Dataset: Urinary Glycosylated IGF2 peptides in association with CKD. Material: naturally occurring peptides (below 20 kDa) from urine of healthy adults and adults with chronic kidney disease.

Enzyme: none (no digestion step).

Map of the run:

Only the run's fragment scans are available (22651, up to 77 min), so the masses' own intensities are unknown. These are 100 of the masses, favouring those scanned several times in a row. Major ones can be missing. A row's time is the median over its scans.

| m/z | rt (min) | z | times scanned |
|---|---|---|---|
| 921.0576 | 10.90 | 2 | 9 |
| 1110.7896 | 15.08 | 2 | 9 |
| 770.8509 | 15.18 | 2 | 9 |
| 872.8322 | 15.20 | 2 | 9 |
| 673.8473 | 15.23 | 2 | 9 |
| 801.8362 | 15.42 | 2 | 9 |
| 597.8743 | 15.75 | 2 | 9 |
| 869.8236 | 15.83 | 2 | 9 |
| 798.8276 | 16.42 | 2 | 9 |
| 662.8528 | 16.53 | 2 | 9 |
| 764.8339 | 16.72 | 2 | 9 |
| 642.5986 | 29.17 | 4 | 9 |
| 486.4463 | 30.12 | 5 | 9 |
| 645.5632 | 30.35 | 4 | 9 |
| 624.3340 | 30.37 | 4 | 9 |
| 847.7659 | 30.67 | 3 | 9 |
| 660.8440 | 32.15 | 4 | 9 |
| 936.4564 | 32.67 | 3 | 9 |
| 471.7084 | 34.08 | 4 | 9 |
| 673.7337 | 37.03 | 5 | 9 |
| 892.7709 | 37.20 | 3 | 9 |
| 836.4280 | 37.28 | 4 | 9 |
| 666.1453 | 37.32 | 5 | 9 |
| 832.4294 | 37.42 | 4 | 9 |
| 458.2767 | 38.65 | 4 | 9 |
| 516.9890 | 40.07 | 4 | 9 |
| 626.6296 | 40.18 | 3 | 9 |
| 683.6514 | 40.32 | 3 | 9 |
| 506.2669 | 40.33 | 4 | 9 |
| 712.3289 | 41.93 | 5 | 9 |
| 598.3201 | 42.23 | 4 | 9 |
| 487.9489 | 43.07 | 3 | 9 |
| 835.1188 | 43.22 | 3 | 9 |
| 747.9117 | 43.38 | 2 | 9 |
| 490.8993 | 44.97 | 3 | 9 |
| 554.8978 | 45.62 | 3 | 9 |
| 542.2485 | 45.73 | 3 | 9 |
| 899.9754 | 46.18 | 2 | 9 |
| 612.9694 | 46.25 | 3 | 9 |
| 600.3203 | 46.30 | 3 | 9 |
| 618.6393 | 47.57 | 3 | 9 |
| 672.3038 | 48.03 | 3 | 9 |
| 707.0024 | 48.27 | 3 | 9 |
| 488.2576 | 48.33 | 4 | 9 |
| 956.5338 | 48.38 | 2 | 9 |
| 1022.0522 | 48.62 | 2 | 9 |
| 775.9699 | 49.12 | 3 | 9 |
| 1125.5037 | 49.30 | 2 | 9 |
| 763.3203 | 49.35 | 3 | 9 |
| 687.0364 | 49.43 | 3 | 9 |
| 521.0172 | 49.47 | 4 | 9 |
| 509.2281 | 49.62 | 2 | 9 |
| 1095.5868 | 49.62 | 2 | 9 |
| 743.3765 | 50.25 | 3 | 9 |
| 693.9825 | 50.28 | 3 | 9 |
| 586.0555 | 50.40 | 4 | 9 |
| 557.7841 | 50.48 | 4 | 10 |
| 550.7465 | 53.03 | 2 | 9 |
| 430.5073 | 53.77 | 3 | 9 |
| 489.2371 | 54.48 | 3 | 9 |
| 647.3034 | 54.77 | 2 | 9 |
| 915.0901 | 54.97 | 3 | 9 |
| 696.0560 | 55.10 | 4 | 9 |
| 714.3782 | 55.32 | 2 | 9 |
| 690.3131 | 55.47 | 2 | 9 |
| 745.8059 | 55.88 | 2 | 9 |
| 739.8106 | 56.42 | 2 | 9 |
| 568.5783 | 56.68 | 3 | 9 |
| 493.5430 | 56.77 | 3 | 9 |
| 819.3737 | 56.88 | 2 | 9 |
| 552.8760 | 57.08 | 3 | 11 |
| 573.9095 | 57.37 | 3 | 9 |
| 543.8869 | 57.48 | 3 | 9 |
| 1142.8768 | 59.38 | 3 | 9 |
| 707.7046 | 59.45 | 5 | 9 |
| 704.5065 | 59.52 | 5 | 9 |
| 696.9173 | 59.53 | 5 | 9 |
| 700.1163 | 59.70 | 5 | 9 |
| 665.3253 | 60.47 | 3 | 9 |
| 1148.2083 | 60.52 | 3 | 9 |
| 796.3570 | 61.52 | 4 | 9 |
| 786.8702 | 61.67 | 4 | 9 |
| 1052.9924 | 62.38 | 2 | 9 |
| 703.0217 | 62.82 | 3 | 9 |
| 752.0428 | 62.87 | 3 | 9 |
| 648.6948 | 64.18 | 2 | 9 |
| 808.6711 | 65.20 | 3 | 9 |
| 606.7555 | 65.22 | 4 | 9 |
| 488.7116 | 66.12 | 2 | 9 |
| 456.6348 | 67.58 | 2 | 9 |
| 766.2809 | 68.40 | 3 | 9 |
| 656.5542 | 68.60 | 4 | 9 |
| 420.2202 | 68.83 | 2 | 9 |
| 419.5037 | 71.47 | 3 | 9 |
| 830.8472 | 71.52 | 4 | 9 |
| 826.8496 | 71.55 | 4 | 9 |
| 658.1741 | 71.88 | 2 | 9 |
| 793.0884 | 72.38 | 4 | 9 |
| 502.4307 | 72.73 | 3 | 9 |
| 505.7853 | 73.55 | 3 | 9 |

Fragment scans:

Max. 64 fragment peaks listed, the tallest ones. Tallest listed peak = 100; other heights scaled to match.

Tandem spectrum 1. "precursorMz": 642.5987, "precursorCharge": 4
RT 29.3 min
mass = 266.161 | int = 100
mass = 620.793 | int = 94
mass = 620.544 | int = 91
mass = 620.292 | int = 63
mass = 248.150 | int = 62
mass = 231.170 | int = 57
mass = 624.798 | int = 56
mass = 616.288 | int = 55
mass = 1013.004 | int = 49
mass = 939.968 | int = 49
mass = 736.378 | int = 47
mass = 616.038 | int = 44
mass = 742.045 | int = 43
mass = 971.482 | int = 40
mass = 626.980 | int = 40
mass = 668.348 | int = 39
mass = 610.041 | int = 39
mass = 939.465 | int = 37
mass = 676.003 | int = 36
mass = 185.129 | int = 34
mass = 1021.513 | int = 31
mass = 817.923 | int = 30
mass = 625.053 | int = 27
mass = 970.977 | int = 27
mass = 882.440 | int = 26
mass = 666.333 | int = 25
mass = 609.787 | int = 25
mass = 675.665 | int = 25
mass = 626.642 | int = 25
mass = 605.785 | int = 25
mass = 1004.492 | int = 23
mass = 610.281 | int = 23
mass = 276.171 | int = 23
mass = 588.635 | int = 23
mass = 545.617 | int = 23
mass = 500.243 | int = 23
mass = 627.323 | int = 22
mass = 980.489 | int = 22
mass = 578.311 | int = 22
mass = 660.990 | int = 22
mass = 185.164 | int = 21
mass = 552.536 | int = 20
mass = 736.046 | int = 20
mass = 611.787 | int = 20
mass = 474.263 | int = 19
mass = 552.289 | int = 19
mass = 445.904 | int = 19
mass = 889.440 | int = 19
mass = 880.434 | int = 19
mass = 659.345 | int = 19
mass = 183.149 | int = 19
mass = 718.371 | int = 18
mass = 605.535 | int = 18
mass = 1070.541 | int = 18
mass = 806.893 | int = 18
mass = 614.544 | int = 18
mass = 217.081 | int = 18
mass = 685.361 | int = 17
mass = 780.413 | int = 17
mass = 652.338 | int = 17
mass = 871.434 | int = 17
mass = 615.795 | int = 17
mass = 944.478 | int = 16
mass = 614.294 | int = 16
Sequences that fit: {"HKSEVAHRFKDLGEENFKALVL": "highly likely, 90%"}
Identified fragments: 266.161 b2; 248.150 b2-18; 231.170 y2; 1013.004 b17^2; 939.968 b16^2 M+1; 742.045 b19^3; 626.980 b16^3 M+1; 668.348 b11^2; 939.465 b16^2; 676.003 b17^3 M+1; 817.923 b14^2; 882.440 b15^2; 675.665 b17^3; 626.642 b16^3; 1004.492 b17-17^2; 588.635 b15^3; 545.617 b14^3; 445.904 b11^3; 659.345 b11-18^2; 718.371 b18^3; 652.338 b6

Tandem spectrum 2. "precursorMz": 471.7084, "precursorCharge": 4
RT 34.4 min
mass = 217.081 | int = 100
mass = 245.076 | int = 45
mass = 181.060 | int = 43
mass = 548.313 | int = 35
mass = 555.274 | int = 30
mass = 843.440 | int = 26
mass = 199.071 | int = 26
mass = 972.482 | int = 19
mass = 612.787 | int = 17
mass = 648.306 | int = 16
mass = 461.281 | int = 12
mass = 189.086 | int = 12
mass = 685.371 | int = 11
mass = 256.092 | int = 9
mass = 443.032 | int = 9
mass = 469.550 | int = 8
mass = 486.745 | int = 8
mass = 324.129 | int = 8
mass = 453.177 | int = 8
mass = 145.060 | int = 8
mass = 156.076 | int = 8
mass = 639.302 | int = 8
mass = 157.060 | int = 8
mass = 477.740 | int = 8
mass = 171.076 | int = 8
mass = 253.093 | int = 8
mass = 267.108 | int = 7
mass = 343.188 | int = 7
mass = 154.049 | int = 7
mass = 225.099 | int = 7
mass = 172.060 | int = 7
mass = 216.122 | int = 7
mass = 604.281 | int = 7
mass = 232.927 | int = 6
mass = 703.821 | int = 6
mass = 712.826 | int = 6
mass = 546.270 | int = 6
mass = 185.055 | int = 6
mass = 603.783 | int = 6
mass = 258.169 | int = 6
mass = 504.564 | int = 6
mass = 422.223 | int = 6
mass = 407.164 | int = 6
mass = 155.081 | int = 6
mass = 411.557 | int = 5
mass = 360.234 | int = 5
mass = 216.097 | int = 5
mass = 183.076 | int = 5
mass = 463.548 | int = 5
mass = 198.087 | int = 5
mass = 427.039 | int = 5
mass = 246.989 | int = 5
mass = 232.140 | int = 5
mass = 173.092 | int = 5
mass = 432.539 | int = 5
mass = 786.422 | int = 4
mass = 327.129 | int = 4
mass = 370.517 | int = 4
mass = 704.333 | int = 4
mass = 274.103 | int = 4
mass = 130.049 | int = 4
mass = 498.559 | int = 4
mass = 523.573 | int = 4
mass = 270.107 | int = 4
Sequences that fit: {"DEAGSEADHEGTHSTKRG": "almost certain, 99%"}
Identified fragments: 217.081 a2; 245.076 b2; 548.313 y5; 555.274 y10^2; 843.440 y8; 972.482 y9; 612.787 y11^2; 648.306 y12^2; 461.281 y4; 189.086 ST internal; 685.371 y6; 256.092 GSE-18 internal; 486.745 y9^2; 324.129 ADH internal; 145.060 GS internal; 639.302 y12-18^2; 477.740 y9-18^2; 171.076 ST-18 internal; 253.093 DH internal; 267.108 HE internal; 343.188 y6^2; 225.099 HS internal; 604.281 y11-18^2 M+1; 703.821 y13-18^2; 712.826 y13^2; 546.270 y10-18^2; 603.783 y11-18^2; 504.564 y14^3; 422.223 y8^2; 360.234 y3; 216.097 AGS internal; 198.087 AGS-18 internal; 232.140 y2; 432.539 y12^3; 786.422 y7; 370.517 y10^3; 274.103 GSE internal; 523.573 y15^3

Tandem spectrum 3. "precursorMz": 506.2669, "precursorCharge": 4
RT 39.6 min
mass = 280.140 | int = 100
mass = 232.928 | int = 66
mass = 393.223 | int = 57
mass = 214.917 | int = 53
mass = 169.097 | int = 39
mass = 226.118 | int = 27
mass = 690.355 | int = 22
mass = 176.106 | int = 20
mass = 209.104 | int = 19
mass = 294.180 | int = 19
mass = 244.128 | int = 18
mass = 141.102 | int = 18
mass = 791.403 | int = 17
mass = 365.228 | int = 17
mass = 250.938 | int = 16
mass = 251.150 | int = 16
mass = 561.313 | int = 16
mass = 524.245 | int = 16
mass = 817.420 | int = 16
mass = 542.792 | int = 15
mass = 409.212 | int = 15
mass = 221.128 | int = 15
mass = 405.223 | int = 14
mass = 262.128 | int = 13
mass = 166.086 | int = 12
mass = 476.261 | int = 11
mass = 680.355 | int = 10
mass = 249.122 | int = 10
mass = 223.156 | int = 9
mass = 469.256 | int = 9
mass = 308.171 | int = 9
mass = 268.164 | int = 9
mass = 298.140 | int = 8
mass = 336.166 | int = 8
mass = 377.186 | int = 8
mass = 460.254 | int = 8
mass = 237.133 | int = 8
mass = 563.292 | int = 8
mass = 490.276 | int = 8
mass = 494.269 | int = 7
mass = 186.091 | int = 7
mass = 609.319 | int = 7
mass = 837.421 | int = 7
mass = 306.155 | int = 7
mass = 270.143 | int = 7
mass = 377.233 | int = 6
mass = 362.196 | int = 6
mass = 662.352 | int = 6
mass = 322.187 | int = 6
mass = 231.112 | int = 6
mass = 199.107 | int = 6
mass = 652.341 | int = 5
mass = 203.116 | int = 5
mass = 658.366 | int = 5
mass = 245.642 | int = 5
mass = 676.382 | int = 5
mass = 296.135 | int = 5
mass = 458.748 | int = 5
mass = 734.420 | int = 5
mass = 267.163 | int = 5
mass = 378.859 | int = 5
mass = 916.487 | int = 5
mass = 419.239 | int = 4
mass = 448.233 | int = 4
Sequences that fit: {"AAHLPAEFTPAVHASLDKF": "almost certain, 99%"}
Identified fragments: 280.140 b3; 393.223 b4; 690.355 b7; 294.180 y2; 365.228 a4; 561.313 b6; 817.420 y7; 542.792 y10^2; 409.212 y3; 405.223 PAVH internal; 262.128 b3-18; 166.086 y1; 476.261 PAVHA internal; 680.355 y6; 308.171 AVH internal; 268.164 PAV internal; 298.140 PAE internal; 563.292 PAVHAS internal; 490.276 b5; 494.269 y9^2; 609.319 y5; 837.421 b8; 270.143 TPA internal; 362.196 y10^3; 662.352 y6-18; 322.187 AHL internal; 245.642 b5^2; 296.135 HAS internal; 458.748 y8^2; 916.487 y8; 419.239 AHLP internal; 448.233 b13^3

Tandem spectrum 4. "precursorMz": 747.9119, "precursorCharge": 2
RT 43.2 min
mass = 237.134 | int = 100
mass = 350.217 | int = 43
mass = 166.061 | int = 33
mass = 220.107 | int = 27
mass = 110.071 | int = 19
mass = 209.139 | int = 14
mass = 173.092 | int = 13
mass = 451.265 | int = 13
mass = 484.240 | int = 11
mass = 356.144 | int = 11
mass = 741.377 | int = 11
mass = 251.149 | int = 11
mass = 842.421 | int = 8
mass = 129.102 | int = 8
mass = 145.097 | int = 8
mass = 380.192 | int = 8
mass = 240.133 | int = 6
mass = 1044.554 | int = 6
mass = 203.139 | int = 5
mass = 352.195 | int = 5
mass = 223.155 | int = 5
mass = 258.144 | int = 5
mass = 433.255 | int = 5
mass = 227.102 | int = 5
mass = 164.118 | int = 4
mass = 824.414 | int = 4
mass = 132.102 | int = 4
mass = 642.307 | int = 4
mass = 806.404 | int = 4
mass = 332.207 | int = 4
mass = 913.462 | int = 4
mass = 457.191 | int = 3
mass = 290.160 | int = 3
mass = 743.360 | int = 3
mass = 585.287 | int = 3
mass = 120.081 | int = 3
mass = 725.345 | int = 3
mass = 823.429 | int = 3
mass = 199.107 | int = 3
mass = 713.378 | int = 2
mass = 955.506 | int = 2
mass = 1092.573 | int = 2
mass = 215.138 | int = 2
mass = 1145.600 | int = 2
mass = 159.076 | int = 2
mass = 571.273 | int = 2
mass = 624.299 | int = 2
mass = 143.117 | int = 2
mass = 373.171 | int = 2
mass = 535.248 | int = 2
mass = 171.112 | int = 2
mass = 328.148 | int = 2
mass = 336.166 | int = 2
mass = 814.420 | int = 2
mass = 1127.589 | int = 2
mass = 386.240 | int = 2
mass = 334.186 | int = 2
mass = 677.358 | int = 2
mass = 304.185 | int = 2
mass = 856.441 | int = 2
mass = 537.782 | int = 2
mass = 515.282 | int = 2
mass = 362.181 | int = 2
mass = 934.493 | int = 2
Sequences that fit: {"VHLTPEEKSAVTAL": "almost certain, 99%"}
Identified fragments: 237.134 b2; 350.217 b3; 110.071 Imm-H; 209.139 a2; 173.092 TA internal; 451.265 b4; 484.240 PEEK internal; 356.144 PEE internal; 251.149 HL internal; 145.097 TA-28 internal; 240.133 EK-18 internal; 1044.554 y10; 203.139 y2; 352.195 HLT internal; 223.155 HL-28 internal; 258.144 EK internal; 433.255 b4-18; 227.102 PE internal; 132.102 y1; 642.307 PEEKSA internal; 806.404 b7; 332.207 b3-18; 457.191 TPEE internal; 199.107 TP internal; 1092.573 b10; 215.138 LT internal; 1145.600 y11; 159.076 SA internal; 571.273 PEEKS internal; 143.117 AV-28 internal; 171.112 AV internal; 328.148 TPE internal; 1127.589 y11-18; 386.240 KSAV internal; 334.186 HLT-18 internal; 677.358 b6; 304.185 y3; 537.782 b10-18^2; 934.493 b8

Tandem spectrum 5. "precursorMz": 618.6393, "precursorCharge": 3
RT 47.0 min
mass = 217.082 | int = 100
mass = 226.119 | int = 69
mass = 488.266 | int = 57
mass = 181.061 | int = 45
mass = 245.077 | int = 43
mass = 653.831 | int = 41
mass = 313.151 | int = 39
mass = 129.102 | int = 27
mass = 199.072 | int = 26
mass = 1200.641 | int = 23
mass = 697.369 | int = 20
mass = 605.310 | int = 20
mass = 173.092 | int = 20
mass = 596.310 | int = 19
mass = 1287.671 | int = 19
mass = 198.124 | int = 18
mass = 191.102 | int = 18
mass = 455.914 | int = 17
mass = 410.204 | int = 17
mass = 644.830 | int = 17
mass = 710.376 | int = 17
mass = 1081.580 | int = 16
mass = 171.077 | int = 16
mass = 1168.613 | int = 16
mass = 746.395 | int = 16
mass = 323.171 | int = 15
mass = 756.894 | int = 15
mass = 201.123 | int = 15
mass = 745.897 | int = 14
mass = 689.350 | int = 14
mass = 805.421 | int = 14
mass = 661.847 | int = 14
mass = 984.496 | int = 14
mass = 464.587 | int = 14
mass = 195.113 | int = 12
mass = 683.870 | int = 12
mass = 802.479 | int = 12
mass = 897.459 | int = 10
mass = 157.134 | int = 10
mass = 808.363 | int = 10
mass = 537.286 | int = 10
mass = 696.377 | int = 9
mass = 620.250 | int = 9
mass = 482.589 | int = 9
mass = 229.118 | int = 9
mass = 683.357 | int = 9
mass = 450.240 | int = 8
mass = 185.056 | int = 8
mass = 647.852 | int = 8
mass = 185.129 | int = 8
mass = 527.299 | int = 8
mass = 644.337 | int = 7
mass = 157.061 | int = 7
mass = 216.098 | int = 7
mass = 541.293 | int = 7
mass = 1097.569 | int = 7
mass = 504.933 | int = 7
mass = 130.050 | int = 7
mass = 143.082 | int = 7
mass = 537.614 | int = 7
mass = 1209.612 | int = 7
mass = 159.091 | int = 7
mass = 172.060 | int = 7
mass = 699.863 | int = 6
Sequences that fit: {"DEPPQSPWDRVKDLAT": "highly likely, 90%"}
Identified fragments: 217.082 a2; 245.077 b2; 313.151 PQS internal; 1200.641 y10; 173.092 y2-18; 1287.671 y11; 191.102 y2; 410.204 PPQS internal; 323.171 PPQ internal; 756.894 y13^2; 805.421 y14^2; 802.479 y7; 537.286 y14^3; 644.337 y11^2; 504.933 y13^3; 159.091 Imm-W

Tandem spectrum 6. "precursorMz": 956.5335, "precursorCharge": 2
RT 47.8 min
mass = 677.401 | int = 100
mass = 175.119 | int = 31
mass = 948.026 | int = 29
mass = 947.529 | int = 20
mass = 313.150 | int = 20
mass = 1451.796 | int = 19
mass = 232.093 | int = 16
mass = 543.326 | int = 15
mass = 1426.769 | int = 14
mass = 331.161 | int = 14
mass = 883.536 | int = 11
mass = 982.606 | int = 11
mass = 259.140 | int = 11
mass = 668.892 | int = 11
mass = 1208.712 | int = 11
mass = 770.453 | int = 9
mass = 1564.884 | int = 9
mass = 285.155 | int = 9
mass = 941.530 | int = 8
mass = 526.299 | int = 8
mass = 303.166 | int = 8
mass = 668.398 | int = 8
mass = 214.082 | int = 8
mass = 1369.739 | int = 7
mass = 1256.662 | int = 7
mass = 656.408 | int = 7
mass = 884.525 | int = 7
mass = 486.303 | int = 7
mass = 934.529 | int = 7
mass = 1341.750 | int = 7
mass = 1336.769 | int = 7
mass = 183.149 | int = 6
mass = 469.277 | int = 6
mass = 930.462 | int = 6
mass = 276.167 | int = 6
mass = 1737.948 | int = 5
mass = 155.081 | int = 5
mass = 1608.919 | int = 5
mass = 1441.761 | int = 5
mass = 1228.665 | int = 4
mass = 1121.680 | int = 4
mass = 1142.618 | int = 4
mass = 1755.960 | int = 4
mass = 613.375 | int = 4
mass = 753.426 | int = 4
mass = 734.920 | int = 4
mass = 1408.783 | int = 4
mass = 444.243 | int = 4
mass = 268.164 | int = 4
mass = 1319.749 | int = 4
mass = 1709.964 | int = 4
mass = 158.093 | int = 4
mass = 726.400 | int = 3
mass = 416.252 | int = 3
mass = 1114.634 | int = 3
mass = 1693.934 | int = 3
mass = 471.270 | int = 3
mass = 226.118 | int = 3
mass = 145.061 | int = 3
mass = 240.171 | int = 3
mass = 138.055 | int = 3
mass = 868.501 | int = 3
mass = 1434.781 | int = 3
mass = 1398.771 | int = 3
Sequences that fit: {"SGSVIDQSRVLNLGPITR": "almost certain, 99%"}
Identified fragments: 677.401 y12^2; 175.119 y1; 948.026 parent-17^2; 947.529 parent-18^2; 313.150 b4-18; 1451.796 y13-17; 232.093 b3; 543.326 y5; 1426.769 b14; 331.161 b4; 883.536 y8; 982.606 y9; 259.140 y2-17; 668.892 y12-17^2; 1208.712 y11-17; 770.453 y7; 1564.884 y14-17; 285.155 NLG internal; 526.299 y5-17; 303.166 a4; 668.398 y12-18^2; 214.082 b3-18; 1369.739 b13; 1256.662 b12; 656.408 y6; 486.303 y4; 1341.750 a13; 1336.769 y12-17; 469.277 y4-17; 930.462 b9; 276.167 y2; 1737.948 b17; 155.081 GP internal; 1228.665 a12; 1121.680 y10-17; 1142.618 b11; 613.375 y11^2; 753.426 y7-17; 734.920 y13^2; 444.243 b5; 268.164 LGP internal; 1709.964 a17; 158.093 y1-17; 726.400 y13-17^2; 416.252 a5; 471.270 QSRV internal; 145.061 b2; 1398.771 a14

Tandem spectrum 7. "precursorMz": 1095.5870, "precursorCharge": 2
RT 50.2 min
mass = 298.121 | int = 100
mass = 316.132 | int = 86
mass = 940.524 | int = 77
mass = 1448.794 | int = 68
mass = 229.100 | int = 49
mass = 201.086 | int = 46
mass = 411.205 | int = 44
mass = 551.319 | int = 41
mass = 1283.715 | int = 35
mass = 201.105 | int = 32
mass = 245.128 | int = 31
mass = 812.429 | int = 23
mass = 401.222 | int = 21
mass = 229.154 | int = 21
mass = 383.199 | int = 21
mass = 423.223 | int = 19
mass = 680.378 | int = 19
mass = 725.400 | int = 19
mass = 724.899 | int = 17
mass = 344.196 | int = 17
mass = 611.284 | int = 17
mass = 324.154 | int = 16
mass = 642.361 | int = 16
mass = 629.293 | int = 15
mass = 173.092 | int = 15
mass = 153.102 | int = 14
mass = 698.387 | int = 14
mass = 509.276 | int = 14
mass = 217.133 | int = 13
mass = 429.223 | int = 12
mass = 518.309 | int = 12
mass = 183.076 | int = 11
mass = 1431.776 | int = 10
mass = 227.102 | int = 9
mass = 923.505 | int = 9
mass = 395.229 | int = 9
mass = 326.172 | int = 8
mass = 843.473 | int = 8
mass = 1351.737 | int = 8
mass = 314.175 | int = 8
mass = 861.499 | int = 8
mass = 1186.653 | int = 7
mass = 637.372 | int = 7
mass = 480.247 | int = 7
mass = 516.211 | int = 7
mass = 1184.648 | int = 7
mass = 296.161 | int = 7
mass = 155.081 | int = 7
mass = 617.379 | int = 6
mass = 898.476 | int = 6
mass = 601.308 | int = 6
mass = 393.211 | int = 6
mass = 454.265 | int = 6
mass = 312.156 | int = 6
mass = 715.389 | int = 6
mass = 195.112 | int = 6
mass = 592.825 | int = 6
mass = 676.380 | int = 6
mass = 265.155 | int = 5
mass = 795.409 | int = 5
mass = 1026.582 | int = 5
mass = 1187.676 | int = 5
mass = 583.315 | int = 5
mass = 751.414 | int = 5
Sequences that fit: {"EAIPMSIPPEVKFNKPFVF": "almost certain, 99%"}
Identified fragments: 298.121 PMS-18 internal; 316.132 PMS internal; 1448.794 y12; 201.086 b2; 551.319 PPEVK internal; 423.223 PPEV internal; 725.400 y12^2 M+1; 724.899 y12^2; 344.196 PFV internal; 611.284 b6-18; 324.154 PPE internal; 629.293 b6; 173.092 a2; 698.387 PPEVKF internal; 509.276 y4; 518.309 KFNK internal; 183.076 b2-18; 1431.776 y12-17; 395.229 SIPP internal; 326.172 PEV internal; 1351.737 y11; 314.175 b3; 637.372 y5; 296.161 b3-18; 898.476 y7; 393.211 b4-18; 454.265 PEVK internal; 676.380 y11^2; 265.155 y2; 1026.582 y8; 751.414 y6

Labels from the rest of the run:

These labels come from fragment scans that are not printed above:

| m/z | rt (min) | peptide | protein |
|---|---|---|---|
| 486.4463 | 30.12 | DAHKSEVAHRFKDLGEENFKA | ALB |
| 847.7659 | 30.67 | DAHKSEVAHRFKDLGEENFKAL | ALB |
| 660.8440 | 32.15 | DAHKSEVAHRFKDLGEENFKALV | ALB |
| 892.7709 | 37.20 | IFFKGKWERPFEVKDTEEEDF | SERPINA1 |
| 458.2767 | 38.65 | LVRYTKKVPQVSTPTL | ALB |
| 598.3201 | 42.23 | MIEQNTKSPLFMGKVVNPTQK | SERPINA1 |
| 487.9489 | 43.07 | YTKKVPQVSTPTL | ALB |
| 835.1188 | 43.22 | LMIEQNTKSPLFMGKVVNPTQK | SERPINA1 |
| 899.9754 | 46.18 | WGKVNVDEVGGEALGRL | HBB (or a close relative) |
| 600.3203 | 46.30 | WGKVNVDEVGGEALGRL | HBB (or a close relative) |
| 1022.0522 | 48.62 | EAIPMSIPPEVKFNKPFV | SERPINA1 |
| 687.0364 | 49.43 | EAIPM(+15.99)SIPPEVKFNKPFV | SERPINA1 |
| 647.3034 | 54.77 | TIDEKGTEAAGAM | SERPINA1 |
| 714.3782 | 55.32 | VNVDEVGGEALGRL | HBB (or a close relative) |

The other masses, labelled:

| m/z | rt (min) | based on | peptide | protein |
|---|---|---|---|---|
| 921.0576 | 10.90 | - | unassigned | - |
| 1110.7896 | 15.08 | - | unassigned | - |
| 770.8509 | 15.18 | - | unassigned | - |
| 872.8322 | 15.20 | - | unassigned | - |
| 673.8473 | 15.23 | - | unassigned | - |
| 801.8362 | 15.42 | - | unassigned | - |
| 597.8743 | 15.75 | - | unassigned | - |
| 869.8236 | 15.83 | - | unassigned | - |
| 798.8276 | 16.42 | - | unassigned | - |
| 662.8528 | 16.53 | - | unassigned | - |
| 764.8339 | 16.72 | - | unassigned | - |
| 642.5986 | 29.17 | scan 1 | HKSEVAHRFKDLGEENFKALVL | ALB |
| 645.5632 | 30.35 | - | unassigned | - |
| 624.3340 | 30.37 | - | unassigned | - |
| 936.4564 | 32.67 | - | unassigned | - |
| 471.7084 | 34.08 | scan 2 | DEAGSEADHEGTHSTKRG | FGA |
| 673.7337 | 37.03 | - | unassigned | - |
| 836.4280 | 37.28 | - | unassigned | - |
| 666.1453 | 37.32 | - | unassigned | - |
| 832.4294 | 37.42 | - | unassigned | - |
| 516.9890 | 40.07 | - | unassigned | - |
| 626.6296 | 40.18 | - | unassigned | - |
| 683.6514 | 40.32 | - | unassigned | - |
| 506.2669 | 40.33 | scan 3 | AAHLPAEFTPAVHASLDKF | HBA1 (or a close relative) |
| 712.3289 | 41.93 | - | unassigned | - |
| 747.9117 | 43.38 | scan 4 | VHLTPEEKSAVTAL | HBB (or a close relative) |
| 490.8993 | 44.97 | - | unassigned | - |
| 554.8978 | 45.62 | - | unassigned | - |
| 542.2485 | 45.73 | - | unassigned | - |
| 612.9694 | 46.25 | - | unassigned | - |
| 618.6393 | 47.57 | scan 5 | DEPPQSPWDRVKDLAT | APOA1 |
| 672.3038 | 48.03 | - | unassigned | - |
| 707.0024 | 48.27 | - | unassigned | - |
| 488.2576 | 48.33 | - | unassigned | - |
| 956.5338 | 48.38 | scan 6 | SGSVIDQSRVLNLGPITR | UMOD |
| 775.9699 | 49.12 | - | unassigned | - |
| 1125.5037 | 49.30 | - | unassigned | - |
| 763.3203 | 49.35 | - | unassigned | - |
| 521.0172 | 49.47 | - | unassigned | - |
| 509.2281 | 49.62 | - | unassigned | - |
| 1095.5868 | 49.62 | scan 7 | EAIPMSIPPEVKFNKPFVF | SERPINA1 |
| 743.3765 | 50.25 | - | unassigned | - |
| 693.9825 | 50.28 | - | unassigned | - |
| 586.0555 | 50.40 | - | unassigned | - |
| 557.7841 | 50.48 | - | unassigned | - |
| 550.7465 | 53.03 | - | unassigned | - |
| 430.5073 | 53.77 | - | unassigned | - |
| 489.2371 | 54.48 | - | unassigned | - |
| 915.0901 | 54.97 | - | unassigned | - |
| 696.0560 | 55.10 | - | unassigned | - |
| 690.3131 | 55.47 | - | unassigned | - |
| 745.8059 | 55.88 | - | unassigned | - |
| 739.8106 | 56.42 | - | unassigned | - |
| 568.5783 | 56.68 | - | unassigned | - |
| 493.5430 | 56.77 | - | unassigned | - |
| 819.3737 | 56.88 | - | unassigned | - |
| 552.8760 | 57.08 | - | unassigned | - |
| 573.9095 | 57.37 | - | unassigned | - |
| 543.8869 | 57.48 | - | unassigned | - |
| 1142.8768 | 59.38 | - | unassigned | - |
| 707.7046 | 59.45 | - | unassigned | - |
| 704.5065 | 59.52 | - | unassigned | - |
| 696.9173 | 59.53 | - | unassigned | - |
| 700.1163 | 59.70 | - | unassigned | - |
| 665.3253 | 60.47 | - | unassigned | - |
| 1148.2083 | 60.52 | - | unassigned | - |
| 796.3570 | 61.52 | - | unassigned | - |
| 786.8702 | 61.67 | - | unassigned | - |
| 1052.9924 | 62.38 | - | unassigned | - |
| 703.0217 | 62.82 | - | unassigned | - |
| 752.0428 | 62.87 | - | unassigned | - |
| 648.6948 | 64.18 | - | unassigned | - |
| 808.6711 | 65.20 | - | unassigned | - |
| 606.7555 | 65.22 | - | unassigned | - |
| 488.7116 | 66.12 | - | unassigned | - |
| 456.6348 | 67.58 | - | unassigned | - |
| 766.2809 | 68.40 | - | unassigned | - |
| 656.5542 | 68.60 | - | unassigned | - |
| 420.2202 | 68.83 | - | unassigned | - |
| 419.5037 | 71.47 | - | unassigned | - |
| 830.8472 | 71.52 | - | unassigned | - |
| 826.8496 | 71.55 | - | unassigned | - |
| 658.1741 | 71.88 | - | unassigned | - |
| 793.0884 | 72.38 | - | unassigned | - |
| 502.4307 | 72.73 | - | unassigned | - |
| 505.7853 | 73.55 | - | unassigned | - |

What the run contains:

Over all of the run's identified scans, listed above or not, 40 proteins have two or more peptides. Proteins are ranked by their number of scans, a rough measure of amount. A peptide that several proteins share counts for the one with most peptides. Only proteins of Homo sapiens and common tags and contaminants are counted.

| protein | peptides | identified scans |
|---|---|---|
| Alpha-1-antitrypsin (SERPINA1, P01009) | 103 | 745 |
| Albumin (ALB, P02768) | 53 | 460 |
| Hemoglobin subunit beta (HBB, P68871) | 48 | 224 |
| Hemoglobin subunit alpha (HBA1, P69905) | 55 | 217 |
| Uromodulin (UMOD, P07911) | 12 | 108 |
| Alpha-1B-glycoprotein (A1BG, P04217) | 21 | 86 |
| Fibrinogen alpha chain (FGA, P02671) | 14 | 58 |
| Apolipoprotein A-I (APOA1, P02647) | 16 | 43 |
| Serotransferrin (TF, P02787) | 13 | 29 |
| Zinc-alpha-2-glycoprotein (AZGP1, P25311) | 5 | 20 |
| Transthyretin (TTR, P02766) | 6 | 17 |
| Corticosteroid-binding globulin (SERPINA6, P08185) | 7 | 15 |
| Vesicular integral-membrane protein VIP36 (LMAN2, Q12907) | 6 | 14 |
| Homeobox protein Hox-B4 (HOXB4, P17483) (or a close relative) | 3 | 13 |
| Collagen alpha-1(III) chain (COL3A1, P02461) | 3 | 13 |
| Prostatic acid phosphatase (ACP3, P15309) | 4 | 12 |
| Prostaglandin-H2 D-isomerase (PTGDS, P41222) | 4 | 12 |
| Pulmonary surfactant-associated protein D (SFTPD, P35247) | 2 | 10 |
| Clusterin (CLU, P10909) | 3 | 8 |
| Collagen alpha-1(I) chain (COL1A1, P02452) | 3 | 8 |
| Pepsin A-4 (PGA4, P0DJD7) (or a close relative) | 4 | 7 |
| Alpha-2-HS-glycoprotein (AHSG, P02765) | 3 | 7 |
| Prostate-specific antigen (KLK3, P07288) | 3 | 7 |
| Protein AMBP (AMBP, P02760) | 4 | 5 |
| Sodium/potassium-transporting ATPase subunit gamma (FXYD2, P54710) | 4 | 5 |
| Immunoglobulin gamma-1 heavy chain (P0DOX5) (or a close relative) | 4 | 5 |
| Osteopontin (SPP1, P10451) | 4 | 5 |
| Beta-2-microglobulin (B2M, P61769) | 3 | 5 |
| Alpha-1-antichymotrypsin (SERPINA3, P01011) | 3 | 5 |
| Secreted and transmembrane protein 1 (SECTM1, Q8WVN6) | 3 | 5 |
| Haptoglobin (HP, P00738) | 2 | 5 |
| Leucine-rich alpha-2-glycoprotein (LRG1, P02750) | 2 | 5 |
| Ceruloplasmin (CP, P00450) | 3 | 4 |
| Histone H2B type 1-J (H2BC11, P06899) (or a close relative) | 2 | 4 |
| Collagen alpha-1(XVIII) chain (COL18A1, P39060) | 2 | 3 |
| Actin, cytoplasmic 2 (ACTG1, P63261) (or a close relative) | 2 | 2 |
| Extracellular superoxide dismutase [Cu-Zn] (SOD3, P08294) | 2 | 2 |
| Alpha-2-macroglobulin (A2M, P01023) | 2 | 2 |
| Small integral membrane protein 24 (SMIM24, O75264) | 2 | 2 |
| Collagen alpha-2(I) chain (COL1A2, P08123) | 2 | 2 |